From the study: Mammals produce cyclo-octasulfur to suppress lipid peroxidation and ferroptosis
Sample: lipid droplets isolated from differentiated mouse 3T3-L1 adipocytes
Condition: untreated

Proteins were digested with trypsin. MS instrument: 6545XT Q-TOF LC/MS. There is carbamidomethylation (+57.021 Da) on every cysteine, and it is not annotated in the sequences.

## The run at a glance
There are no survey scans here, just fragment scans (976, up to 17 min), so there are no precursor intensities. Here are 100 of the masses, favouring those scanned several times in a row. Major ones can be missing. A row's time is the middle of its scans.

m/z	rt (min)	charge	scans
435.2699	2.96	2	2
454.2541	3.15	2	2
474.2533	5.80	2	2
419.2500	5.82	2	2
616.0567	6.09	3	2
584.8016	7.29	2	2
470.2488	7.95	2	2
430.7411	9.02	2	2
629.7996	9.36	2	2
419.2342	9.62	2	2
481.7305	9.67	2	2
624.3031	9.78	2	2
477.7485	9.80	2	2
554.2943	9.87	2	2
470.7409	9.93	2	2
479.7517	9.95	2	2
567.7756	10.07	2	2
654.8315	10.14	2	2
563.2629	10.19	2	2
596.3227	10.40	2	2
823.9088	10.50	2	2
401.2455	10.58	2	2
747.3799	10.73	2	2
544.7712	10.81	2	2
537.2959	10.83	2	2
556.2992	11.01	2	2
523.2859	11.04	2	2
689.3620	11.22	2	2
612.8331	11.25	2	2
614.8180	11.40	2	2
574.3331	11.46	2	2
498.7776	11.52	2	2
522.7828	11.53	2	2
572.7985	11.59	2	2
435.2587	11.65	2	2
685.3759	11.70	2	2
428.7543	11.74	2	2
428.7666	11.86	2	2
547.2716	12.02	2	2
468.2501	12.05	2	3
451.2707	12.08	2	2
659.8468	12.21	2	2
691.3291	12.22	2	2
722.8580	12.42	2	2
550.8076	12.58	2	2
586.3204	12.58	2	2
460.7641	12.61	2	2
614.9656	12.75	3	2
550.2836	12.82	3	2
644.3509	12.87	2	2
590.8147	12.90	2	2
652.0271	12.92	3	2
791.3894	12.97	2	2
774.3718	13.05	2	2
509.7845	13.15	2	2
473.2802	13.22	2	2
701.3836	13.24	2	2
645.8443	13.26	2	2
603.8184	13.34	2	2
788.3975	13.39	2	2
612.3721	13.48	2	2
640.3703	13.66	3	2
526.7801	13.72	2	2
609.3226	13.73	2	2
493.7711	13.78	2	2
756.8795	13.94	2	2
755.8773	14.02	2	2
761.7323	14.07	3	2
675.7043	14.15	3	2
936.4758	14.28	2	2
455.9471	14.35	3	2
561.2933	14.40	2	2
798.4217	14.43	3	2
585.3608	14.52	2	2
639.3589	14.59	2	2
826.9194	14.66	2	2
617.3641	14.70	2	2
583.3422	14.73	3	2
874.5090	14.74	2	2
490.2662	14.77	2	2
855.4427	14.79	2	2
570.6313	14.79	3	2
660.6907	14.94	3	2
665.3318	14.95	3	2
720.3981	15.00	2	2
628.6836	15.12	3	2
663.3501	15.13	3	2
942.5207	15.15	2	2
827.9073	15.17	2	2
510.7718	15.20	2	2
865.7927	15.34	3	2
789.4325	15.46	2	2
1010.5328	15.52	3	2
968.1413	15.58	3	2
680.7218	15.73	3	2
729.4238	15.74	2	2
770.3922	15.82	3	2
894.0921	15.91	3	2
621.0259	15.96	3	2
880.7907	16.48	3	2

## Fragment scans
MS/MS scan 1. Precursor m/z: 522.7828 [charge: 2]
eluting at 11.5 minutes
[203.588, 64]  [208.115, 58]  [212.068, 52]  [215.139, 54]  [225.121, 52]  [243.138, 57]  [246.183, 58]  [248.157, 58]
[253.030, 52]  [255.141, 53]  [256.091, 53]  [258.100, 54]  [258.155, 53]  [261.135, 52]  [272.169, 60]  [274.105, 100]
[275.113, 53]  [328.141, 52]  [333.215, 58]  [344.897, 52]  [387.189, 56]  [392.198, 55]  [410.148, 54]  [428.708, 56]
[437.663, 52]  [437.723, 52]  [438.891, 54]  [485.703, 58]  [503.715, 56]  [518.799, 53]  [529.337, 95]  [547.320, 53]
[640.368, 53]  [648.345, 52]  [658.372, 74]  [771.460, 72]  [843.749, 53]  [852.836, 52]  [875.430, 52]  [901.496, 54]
Top candidate: SGEIEPVSVK
Certainty: near certain
Protein: 10 kDa heat shock protein, mitochondrial (Hspe1, Q64433)
Annotated peaks: 274.105 b3, 529.337 y5, 771.460 y7, 246.183 y2, 333.215 y3, 387.189 b4, 640.368 y6-H2O, 256.091 b3-H2O

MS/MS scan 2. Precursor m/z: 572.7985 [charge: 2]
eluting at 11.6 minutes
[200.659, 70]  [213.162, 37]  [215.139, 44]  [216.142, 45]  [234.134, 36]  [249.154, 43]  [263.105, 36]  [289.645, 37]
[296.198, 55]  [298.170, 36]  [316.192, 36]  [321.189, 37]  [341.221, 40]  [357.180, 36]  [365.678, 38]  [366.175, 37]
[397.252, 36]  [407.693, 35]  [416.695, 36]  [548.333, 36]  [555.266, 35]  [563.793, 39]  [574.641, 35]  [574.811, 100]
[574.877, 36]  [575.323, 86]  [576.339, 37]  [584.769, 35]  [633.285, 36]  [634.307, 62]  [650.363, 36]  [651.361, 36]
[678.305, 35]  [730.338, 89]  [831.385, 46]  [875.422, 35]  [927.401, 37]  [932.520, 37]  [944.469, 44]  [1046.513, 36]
Top candidate: VTLTPEEEAR
Certainty: very likely
Protein: L-lactate dehydrogenase A chain (Ldha, P06151)
Annotated peaks: 730.338 y6, 296.198 b3-H2O, 831.385 y7, 944.469 y8, 563.793 parent-H2O++, 633.285 y5

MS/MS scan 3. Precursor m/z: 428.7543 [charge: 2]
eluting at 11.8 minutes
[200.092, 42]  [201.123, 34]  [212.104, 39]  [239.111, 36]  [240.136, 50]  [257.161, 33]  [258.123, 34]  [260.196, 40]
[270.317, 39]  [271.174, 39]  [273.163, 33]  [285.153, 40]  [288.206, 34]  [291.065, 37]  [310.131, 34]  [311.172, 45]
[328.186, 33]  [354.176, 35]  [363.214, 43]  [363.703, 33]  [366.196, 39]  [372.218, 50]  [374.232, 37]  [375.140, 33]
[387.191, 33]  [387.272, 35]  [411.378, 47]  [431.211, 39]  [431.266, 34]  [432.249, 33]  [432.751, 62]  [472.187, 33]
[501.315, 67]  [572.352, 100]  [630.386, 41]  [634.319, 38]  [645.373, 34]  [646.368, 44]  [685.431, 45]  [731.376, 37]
Top candidate: GNLANVIR
Certainty: near certain
Protein: ADP/ATP translocase 1 (Slc25a4, P48962) (or a close relative)
Annotated peaks: 572.352 y5, 501.315 y4, 685.431 y6, 285.153 b3, 271.174 y2-NH3, 387.272 y3, 288.206 y2, 257.161 a3

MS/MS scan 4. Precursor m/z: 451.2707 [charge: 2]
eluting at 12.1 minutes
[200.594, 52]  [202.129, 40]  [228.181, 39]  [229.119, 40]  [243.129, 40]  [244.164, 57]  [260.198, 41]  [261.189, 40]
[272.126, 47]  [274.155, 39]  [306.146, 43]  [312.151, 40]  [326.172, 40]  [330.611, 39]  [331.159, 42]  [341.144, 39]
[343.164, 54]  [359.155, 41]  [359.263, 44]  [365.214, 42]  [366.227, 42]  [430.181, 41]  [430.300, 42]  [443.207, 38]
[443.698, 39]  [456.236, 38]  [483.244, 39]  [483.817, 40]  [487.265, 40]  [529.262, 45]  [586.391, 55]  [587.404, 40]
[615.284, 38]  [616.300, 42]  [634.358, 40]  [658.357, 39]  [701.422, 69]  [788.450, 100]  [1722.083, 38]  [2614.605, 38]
Top candidate: LSDGVAVLK
Certainty: near certain
Protein: 60 kDa heat shock protein, mitochondrial (Hspd1, P63038)
Annotated peaks: 788.450 y8, 701.422 y7, 586.391 y6, 359.263 y3, 430.300 y4, 260.198 y2

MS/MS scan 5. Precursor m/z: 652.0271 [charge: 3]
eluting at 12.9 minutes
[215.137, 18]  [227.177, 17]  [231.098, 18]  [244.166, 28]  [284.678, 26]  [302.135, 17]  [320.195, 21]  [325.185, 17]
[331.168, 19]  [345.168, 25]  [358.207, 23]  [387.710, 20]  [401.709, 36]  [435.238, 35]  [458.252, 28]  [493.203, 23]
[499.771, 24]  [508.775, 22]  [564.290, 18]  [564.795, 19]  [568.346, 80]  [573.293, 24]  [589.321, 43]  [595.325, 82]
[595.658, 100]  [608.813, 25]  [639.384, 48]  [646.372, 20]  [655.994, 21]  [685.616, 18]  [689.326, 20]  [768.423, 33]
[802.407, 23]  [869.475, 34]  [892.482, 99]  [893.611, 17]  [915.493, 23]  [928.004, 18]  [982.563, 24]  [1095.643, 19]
Top candidate: VAPEEHPVLLTEAPLNPK
Certainty: near certain
Protein: Actin, cytoplasmic 1 (Actb, P60710) (or a close relative)
Annotated peaks: 595.658 y16+++ iso1, 892.482 y16++, 595.325 y16+++, 568.346 y5, 639.384 y6, 435.238 y8++, 869.475 y8, 768.423 y7, 244.166 y2, 284.678 y5++, 982.563 y9, 358.207 y3, 493.203 int PEEH, 320.195 y6++, 689.326 int PEEHPV, 1095.643 y10, 231.098 int TE, 928.004 y17++, 215.137 int LT, 227.177 int LL, 325.185 int PLN, 302.135 int TEA

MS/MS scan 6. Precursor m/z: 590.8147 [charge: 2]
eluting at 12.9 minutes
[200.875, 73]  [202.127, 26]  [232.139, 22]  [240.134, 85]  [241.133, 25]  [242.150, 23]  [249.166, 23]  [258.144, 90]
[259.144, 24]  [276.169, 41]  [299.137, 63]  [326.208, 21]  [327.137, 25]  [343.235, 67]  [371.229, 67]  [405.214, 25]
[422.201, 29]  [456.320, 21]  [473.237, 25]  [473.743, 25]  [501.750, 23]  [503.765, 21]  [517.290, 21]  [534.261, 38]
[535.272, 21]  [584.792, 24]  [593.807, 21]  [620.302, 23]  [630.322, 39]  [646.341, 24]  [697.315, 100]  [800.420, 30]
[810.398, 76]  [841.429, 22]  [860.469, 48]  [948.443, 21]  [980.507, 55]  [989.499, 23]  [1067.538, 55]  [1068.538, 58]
Top candidate: ISGLIYEETR
Certainty: near certain
Protein: Histone H4 (H4c1, P62806)
Annotated peaks: 697.315 y5, 258.144 b3, 240.134 b3-H2O, 810.398 y6, 343.235 a4, 371.229 b4, 1068.538 y9 iso1, 1067.538 y9, 980.507 y8, 276.169 y2, 534.261 y4, 405.214 y3, 259.144 y2-NH3

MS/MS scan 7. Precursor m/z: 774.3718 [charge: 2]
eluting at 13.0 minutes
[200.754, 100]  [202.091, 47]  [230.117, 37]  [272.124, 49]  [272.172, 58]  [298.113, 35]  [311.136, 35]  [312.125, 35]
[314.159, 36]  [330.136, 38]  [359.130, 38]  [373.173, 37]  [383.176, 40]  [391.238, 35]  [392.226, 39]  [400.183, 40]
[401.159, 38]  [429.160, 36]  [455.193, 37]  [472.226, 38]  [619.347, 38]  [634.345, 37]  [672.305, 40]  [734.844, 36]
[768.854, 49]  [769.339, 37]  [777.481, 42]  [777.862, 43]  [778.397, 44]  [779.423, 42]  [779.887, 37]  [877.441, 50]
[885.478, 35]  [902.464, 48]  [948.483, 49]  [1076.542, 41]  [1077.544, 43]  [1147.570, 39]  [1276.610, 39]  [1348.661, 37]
Top candidate: AEAEAQAEELSFPR
Certainty: near certain
Protein: Pyruvate carboxylase, mitochondrial (Pc, Q05920)
Annotated peaks: 272.172 y2, 877.441 y7, 948.483 y8, 272.124 b3, 1077.544 y9 iso1, 1076.542 y9, 400.183 int AEAQ, 1147.570 y10, 1276.610 y11, 401.159 b4, 619.347 y5, 373.173 a4

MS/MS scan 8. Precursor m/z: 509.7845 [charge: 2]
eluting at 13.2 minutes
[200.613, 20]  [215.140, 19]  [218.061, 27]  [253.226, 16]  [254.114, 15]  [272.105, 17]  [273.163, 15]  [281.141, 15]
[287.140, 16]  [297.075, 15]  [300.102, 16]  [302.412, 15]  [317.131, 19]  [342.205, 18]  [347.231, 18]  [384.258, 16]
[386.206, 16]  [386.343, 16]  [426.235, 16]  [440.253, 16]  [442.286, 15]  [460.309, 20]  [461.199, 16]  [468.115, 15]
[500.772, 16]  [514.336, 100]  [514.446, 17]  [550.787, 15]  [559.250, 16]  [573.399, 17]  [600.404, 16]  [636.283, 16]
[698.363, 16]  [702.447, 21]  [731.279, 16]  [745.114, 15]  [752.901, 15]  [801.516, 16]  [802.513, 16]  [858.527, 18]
Top candidate: CGVEIISLK
Certainty: near certain
Protein: Long-chain-fatty-acid--CoA ligase 1 (Acsl1, P41216)
Annotated peaks: 218.061 b2, 702.447 y6, 460.309 y4, 317.131 b3, 347.231 y3, 342.205 int VEI, 858.527 y8, 573.399 y5, 500.772 parent-H2O++, 802.513 y7 iso1, 801.516 y7, 559.250 b5

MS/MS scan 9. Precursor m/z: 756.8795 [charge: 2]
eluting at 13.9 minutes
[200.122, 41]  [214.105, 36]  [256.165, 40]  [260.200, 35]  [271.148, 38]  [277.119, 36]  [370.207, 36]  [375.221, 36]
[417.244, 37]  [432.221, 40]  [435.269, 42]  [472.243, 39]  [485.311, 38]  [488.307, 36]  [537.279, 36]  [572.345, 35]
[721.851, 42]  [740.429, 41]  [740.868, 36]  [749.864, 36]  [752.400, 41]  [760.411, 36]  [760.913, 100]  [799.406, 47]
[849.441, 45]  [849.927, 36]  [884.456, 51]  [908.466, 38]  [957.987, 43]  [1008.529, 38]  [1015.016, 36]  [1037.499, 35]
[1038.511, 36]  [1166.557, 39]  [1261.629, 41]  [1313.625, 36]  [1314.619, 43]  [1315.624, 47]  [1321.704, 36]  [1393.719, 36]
Top candidate: AKFEELNMDLFR
Certainty: very likely
Protein: Endoplasmic reticulum chaperone BiP (Hspa5, P20029)
Annotated peaks: 1315.624 y10 iso2, 1314.619 y10 iso1, 435.269 y3, 1166.557 y9, 908.466 y7, 1313.625 y10, 1038.511 y8 iso1, 1037.499 y8

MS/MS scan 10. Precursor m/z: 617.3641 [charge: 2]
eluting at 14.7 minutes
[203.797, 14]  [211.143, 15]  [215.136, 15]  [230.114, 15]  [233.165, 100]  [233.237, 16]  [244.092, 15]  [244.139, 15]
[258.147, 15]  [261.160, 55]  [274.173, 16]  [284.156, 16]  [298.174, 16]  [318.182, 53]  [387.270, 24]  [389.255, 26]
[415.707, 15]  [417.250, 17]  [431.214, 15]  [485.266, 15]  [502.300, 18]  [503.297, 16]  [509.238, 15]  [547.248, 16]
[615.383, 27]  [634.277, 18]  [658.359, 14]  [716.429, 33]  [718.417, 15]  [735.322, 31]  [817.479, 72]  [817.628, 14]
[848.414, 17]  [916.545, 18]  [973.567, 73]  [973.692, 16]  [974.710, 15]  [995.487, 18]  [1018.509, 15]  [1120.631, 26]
Top candidate: IFGVTTLDIVR
Certainty: near certain
Protein: Malate dehydrogenase, mitochondrial (Mdh2, P08249)
Annotated peaks: 233.165 a2, 973.567 y9, 817.479 y7, 261.160 b2, 318.182 b3, 716.429 y6, 615.383 y5, 389.255 a4, 1120.631 y10, 387.270 y3, 916.545 y8, 502.300 y4, 417.250 b4, 431.214 int TTLD, 485.266 y4-NH3, 258.147 int GVT

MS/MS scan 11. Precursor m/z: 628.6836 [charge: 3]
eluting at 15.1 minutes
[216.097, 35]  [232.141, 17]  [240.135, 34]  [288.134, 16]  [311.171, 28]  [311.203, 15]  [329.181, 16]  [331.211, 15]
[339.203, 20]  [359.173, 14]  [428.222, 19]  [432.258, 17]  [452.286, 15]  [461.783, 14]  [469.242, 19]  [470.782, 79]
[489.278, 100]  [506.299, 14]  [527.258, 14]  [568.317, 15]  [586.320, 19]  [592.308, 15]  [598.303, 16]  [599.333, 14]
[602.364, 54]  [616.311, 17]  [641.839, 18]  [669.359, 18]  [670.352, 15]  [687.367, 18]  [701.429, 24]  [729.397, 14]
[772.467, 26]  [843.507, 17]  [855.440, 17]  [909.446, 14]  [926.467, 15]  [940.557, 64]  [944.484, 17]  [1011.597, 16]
Top candidate: NTISAVTWAPAAVLGTVGR
Certainty: near certain
Protein: Perilipin-1 (Plin1, Q8CGN5)
Annotated peaks: 489.278 y5, 470.782 y10++, 940.557 y10, 602.364 y6, 216.097 b2, 240.135 int APA, 311.171 b3-H2O, 772.467 y8, 701.429 y7, 339.203 int PAAV, 586.320 b6, 469.242 b5-H2O, 669.359 b7-H2O, 687.367 b7, 232.141 y2, 843.507 y9, 944.484 b9, 432.258 y4, 855.440 b8-H2O, 1011.597 y11, 288.134 int TW, 329.181 b3, 568.317 b6-H2O, 926.467 b9-H2O, 452.286 int PAAVL, 331.211 y3, 461.783 y10-H2O++, 359.173 int TWA, 599.333 y12++, 506.299 y11++

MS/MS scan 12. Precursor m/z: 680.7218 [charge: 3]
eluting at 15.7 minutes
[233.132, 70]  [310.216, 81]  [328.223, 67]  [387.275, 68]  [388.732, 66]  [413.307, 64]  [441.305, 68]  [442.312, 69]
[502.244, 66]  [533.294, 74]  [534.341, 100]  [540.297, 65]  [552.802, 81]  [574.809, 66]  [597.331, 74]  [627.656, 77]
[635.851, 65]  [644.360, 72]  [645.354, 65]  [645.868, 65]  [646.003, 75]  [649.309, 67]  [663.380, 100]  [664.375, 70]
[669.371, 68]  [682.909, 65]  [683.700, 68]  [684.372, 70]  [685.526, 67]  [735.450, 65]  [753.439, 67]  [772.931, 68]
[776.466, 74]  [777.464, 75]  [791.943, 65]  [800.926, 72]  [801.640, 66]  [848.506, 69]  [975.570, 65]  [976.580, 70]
Top candidate: LTLLGGPTPNTGAALEFVLR
Certainty: very likely
Protein: Collagen alpha-3(VI) chain (Col6a3, E9PWQ3)
Annotated peaks: 663.380 y5, 534.341 y4, 310.216 b3-H2O, 776.466 y6, 644.360 y12++, 976.580 y9 iso1, 387.275 y3, 441.305 b4, 753.439 b8, 328.223 b3, 388.732 y6++, 735.450 b8-H2O, 975.570 y9, 635.851 y12-NH3++

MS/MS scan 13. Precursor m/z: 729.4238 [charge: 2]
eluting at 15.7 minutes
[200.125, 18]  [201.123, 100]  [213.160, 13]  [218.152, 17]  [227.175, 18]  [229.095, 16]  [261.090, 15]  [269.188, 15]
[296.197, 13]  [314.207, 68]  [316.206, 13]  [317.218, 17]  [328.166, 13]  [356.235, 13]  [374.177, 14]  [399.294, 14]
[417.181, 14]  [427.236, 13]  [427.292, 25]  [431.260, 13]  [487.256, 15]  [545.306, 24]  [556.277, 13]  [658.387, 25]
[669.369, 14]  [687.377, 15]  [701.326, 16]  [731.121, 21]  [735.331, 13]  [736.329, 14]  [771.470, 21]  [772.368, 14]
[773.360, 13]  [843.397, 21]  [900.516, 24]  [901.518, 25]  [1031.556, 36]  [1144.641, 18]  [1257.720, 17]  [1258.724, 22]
Top candidate: TVLIMELINNVAK
Certainty: near certain
Protein: ATP synthase F(1) complex catalytic subunit beta, mitochondrial (Atp5f1b, P56480)
Annotated peaks: 201.123 b2, 314.207 b3, 1031.556 y9, 658.387 y6, 427.292 b4, 901.518 y8 iso1, 545.306 y5, 900.516 y8, 1258.724 y11 iso1, 771.470 y7, 1144.641 y10, 227.175 int LI, 218.152 y2, 1257.720 y11, 317.218 y3, 229.095 int NN, 261.090 int ME, 687.377 b6, 487.256 int LIME, 399.294 a4, 374.177 int IME, 669.369 b6-H2O, 296.197 b3-H2O, 431.260 y4, 213.160 int VL

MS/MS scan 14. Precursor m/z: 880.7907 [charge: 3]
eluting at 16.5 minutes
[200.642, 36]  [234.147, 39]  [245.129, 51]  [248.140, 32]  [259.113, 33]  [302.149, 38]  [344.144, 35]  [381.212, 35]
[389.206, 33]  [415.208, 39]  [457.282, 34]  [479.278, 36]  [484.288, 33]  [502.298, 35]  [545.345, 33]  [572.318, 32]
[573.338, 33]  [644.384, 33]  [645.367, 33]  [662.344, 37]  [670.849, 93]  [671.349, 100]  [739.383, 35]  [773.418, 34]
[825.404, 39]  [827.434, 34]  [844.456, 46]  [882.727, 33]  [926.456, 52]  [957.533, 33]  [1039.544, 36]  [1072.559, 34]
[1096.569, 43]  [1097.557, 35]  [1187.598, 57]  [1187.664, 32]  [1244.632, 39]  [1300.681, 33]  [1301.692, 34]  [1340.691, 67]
Top candidate: QFLLAAEAIDDIPFGITSNSGVFSK
Certainty: near certain
Protein: Protein disulfide-isomerase (P4hb, P09103)
Annotated peaks: 671.349 y13++ iso1, 670.849 y13++, 1340.691 y13, 1187.598 b11, 926.456 y9, 245.129 int PF, 844.456 b8, 1096.569 y11, 825.404 y8, 234.147 y2, 302.149 int PFG, 662.344 y13-NH3++, 1039.544 y10, 344.144 int IDD, 502.298 b4, 381.212 y3, 827.434 b8-NH3, 1072.559 b10, 1301.692 b12 iso1, 773.418 b7, 957.533 b9, 1300.681 b12, 484.288 b4-H2O, 573.338 b5, 545.345 a5, 644.384 b6, 248.140 a2

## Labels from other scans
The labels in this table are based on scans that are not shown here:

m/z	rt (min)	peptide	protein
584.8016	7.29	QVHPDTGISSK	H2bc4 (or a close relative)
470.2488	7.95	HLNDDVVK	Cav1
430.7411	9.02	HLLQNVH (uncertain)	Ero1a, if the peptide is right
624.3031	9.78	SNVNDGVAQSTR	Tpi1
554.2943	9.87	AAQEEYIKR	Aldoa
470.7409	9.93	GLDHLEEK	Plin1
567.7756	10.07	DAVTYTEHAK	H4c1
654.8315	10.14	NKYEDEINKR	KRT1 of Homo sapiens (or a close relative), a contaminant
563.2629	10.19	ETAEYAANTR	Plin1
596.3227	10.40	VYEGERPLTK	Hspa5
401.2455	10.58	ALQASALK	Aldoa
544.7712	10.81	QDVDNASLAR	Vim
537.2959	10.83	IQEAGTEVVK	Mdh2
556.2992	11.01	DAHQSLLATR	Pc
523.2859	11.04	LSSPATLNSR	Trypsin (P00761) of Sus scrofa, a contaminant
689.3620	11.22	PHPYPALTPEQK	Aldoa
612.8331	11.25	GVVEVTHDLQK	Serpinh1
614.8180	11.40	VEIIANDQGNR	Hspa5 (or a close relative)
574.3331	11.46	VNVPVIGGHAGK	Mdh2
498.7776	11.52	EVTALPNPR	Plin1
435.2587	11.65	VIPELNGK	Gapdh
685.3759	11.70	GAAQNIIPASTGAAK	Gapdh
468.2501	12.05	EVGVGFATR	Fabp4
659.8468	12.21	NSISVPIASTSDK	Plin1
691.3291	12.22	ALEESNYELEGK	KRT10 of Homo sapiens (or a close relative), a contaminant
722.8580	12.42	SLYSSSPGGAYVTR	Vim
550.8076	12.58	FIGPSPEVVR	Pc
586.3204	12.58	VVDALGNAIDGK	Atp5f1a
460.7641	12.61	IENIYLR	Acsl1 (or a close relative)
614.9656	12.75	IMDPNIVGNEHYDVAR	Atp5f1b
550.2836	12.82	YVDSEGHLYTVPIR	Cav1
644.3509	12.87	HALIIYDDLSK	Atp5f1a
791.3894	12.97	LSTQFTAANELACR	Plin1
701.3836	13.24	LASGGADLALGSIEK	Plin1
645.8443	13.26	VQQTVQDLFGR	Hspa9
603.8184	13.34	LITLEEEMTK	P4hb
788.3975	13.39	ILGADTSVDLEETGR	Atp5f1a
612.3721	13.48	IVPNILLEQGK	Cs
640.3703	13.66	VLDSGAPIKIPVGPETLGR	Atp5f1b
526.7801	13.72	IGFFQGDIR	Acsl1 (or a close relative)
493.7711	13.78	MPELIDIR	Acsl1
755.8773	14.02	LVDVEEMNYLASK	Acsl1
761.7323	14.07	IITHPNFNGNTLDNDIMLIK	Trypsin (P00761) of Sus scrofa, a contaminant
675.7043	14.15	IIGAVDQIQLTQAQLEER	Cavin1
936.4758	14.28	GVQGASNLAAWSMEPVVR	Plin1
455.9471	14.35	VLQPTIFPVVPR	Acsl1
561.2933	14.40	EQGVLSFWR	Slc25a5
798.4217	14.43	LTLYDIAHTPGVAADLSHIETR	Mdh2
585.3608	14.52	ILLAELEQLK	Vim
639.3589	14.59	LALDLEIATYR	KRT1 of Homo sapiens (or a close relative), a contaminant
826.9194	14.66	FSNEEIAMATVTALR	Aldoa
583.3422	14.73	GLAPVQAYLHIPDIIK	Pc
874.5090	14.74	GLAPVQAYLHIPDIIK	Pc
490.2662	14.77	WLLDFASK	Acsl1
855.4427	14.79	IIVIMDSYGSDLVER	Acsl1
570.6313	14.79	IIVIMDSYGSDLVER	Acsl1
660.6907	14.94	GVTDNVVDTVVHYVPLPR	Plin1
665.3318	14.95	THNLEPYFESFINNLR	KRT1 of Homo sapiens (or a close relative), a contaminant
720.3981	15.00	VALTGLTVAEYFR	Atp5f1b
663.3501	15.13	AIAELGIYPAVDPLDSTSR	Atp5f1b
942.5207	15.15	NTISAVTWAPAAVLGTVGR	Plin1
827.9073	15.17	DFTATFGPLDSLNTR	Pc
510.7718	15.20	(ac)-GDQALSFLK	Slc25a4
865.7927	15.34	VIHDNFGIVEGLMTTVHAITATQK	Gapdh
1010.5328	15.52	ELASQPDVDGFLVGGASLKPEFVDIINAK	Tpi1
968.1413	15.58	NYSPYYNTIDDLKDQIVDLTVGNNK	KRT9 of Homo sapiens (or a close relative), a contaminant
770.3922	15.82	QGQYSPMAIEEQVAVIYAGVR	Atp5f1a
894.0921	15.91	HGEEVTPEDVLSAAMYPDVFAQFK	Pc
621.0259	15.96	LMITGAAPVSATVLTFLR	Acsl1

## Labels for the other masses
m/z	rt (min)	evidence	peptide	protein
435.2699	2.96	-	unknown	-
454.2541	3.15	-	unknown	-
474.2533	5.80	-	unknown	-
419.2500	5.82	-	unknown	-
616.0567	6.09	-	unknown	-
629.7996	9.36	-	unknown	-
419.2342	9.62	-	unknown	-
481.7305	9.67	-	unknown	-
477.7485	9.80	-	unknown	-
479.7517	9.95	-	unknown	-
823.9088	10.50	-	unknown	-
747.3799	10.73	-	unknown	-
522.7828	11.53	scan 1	SGEIEPVSVK	Hspe1
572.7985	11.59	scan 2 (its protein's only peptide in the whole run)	VTLTPEEEAR	Ldha (rests on one peptide)
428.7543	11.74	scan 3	GNLANVIR	Slc25a4 (or a close relative)
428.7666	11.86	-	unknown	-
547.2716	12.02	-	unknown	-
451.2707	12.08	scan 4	LSDGVAVLK	Hspd1
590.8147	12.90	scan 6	ISGLIYEETR	H4c1
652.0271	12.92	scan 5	VAPEEHPVLLTEAPLNPK	Actb (or a close relative)
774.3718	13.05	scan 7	AEAEAQAEELSFPR	Pc
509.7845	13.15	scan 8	CGVEIISLK	Acsl1
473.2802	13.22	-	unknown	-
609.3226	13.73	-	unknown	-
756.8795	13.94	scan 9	AKFEELNMDLFR	Hspa5
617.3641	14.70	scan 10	IFGVTTLDIVR	Mdh2
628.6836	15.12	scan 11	NTISAVTWAPAAVLGTVGR	Plin1
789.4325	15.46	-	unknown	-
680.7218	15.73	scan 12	LTLLGGPTPNTGAALEFVLR	Col6a3
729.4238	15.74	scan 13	TVLIMELINNVAK	Atp5f1b
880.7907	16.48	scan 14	QFLLAAEAIDDIPFGITSNSGVFSK	P4hb

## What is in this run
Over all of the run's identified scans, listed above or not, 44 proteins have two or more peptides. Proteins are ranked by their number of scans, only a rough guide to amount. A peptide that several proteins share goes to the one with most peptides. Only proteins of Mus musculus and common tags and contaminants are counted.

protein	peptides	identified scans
Long-chain-fatty-acid--CoA ligase 1 (Acsl1, P41216)	23	48
Pyruvate carboxylase, mitochondrial (Pc, Q05920)	18	31
Perilipin-1 (Plin1, Q8CGN5)	16	31
ATP synthase F(1) complex catalytic subunit beta, mitochondrial (Atp5f1b, P56480)	15	28
Glyceraldehyde-3-phosphate dehydrogenase (Gapdh, P16858)	12	27
ATP synthase F(1) complex subunit alpha, mitochondrial (Atp5f1a, Q03265)	13	23
Vimentin (Vim, P20152)	12	20
Keratin, type II cytoskeletal 1 (KRT1, P04264, Homo sapiens), a common contaminant	12	19
Actin, cytoplasmic 1 (Actb, P60710)	10	19
Fructose-bisphosphate aldolase A (Aldoa, P05064)	10	19
Malate dehydrogenase, mitochondrial (Mdh2, P08249)	11	17
Histone H4 (H4c1, P62806)	5	12
Protein disulfide-isomerase (P4hb, P09103)	8	11
ADP/ATP translocase 1 (Slc25a4, P48962)	7	11
Histone H2B type 1-C/E/G (H2bc4, Q6ZWY9) (or a close relative)	6	11
Endoplasmic reticulum chaperone BiP (Hspa5, P20029)	8	10
Serpin H1 (Serpinh1, P19324)	6	8
Keratin, type I cytoskeletal 10 (KRT10, P13645, Homo sapiens), a common contaminant	4	8
Trypsin (P00761, Sus scrofa), a common contaminant	3	8
Citrate synthase, mitochondrial (Cs, Q9CZU6)	6	7
Aconitate hydratase, mitochondrial (Aco2, Q99KI0)	6	7
Keratin, type I cytoskeletal 9 (KRT9, P35527, Homo sapiens), a common contaminant	6	7
Collagen alpha-3(VI) chain (Col6a3, E9PWQ3)	6	7
Stress-70 protein, mitochondrial (Hspa9, P38647)	5	7
Caveolin-1 (Cav1, P49817)	4	7
60 kDa heat shock protein, mitochondrial (Hspd1, P63038)	6	6
Histone H2A type 1-B (H2ac4, C0HKE1) (or a close relative)	4	6
Elongation factor 1-alpha 1 (Eef1a1, P10126)	4	6
Caveolae-associated protein 1 (Cavin1, O54724)	4	5
Fatty acid-binding protein, adipocyte (Fabp4, P04117)	4	5
ERO1-like protein alpha (Ero1a, Q8R180)	4	5
Histone H3.3 (H3-3a, P84244) (or a close relative)	3	5
AHNAK nucleoprotein (Ahnak, E9Q616)	4	4
10 kDa heat shock protein, mitochondrial (Hspe1, Q64433)	3	4
Acetyl-CoA acetyltransferase, mitochondrial (Acat1, Q8QZT1)	2	4
ADP/ATP translocase 2 (Slc25a5, P51881)	2	3
Trifunctional enzyme subunit alpha, mitochondrial (Hadha, Q8BMS1)	2	3
Alpha-enolase (Eno1, P17182)	2	3
Triosephosphate isomerase (Tpi1, P17751)	2	3
Trifunctional enzyme subunit beta, mitochondrial (Hadhb, Q99JY0)	2	2
EH domain-containing protein 2 (Ehd2, Q8BH64)	2	2
Endoplasmin (Hsp90b1, P08113)	2	2
Isocitrate dehydrogenase [NAD] subunit alpha, mitochondrial (Idh3a, Q9D6R2)	2	2
Galectin-1 (Lgals1, P16045)	2	2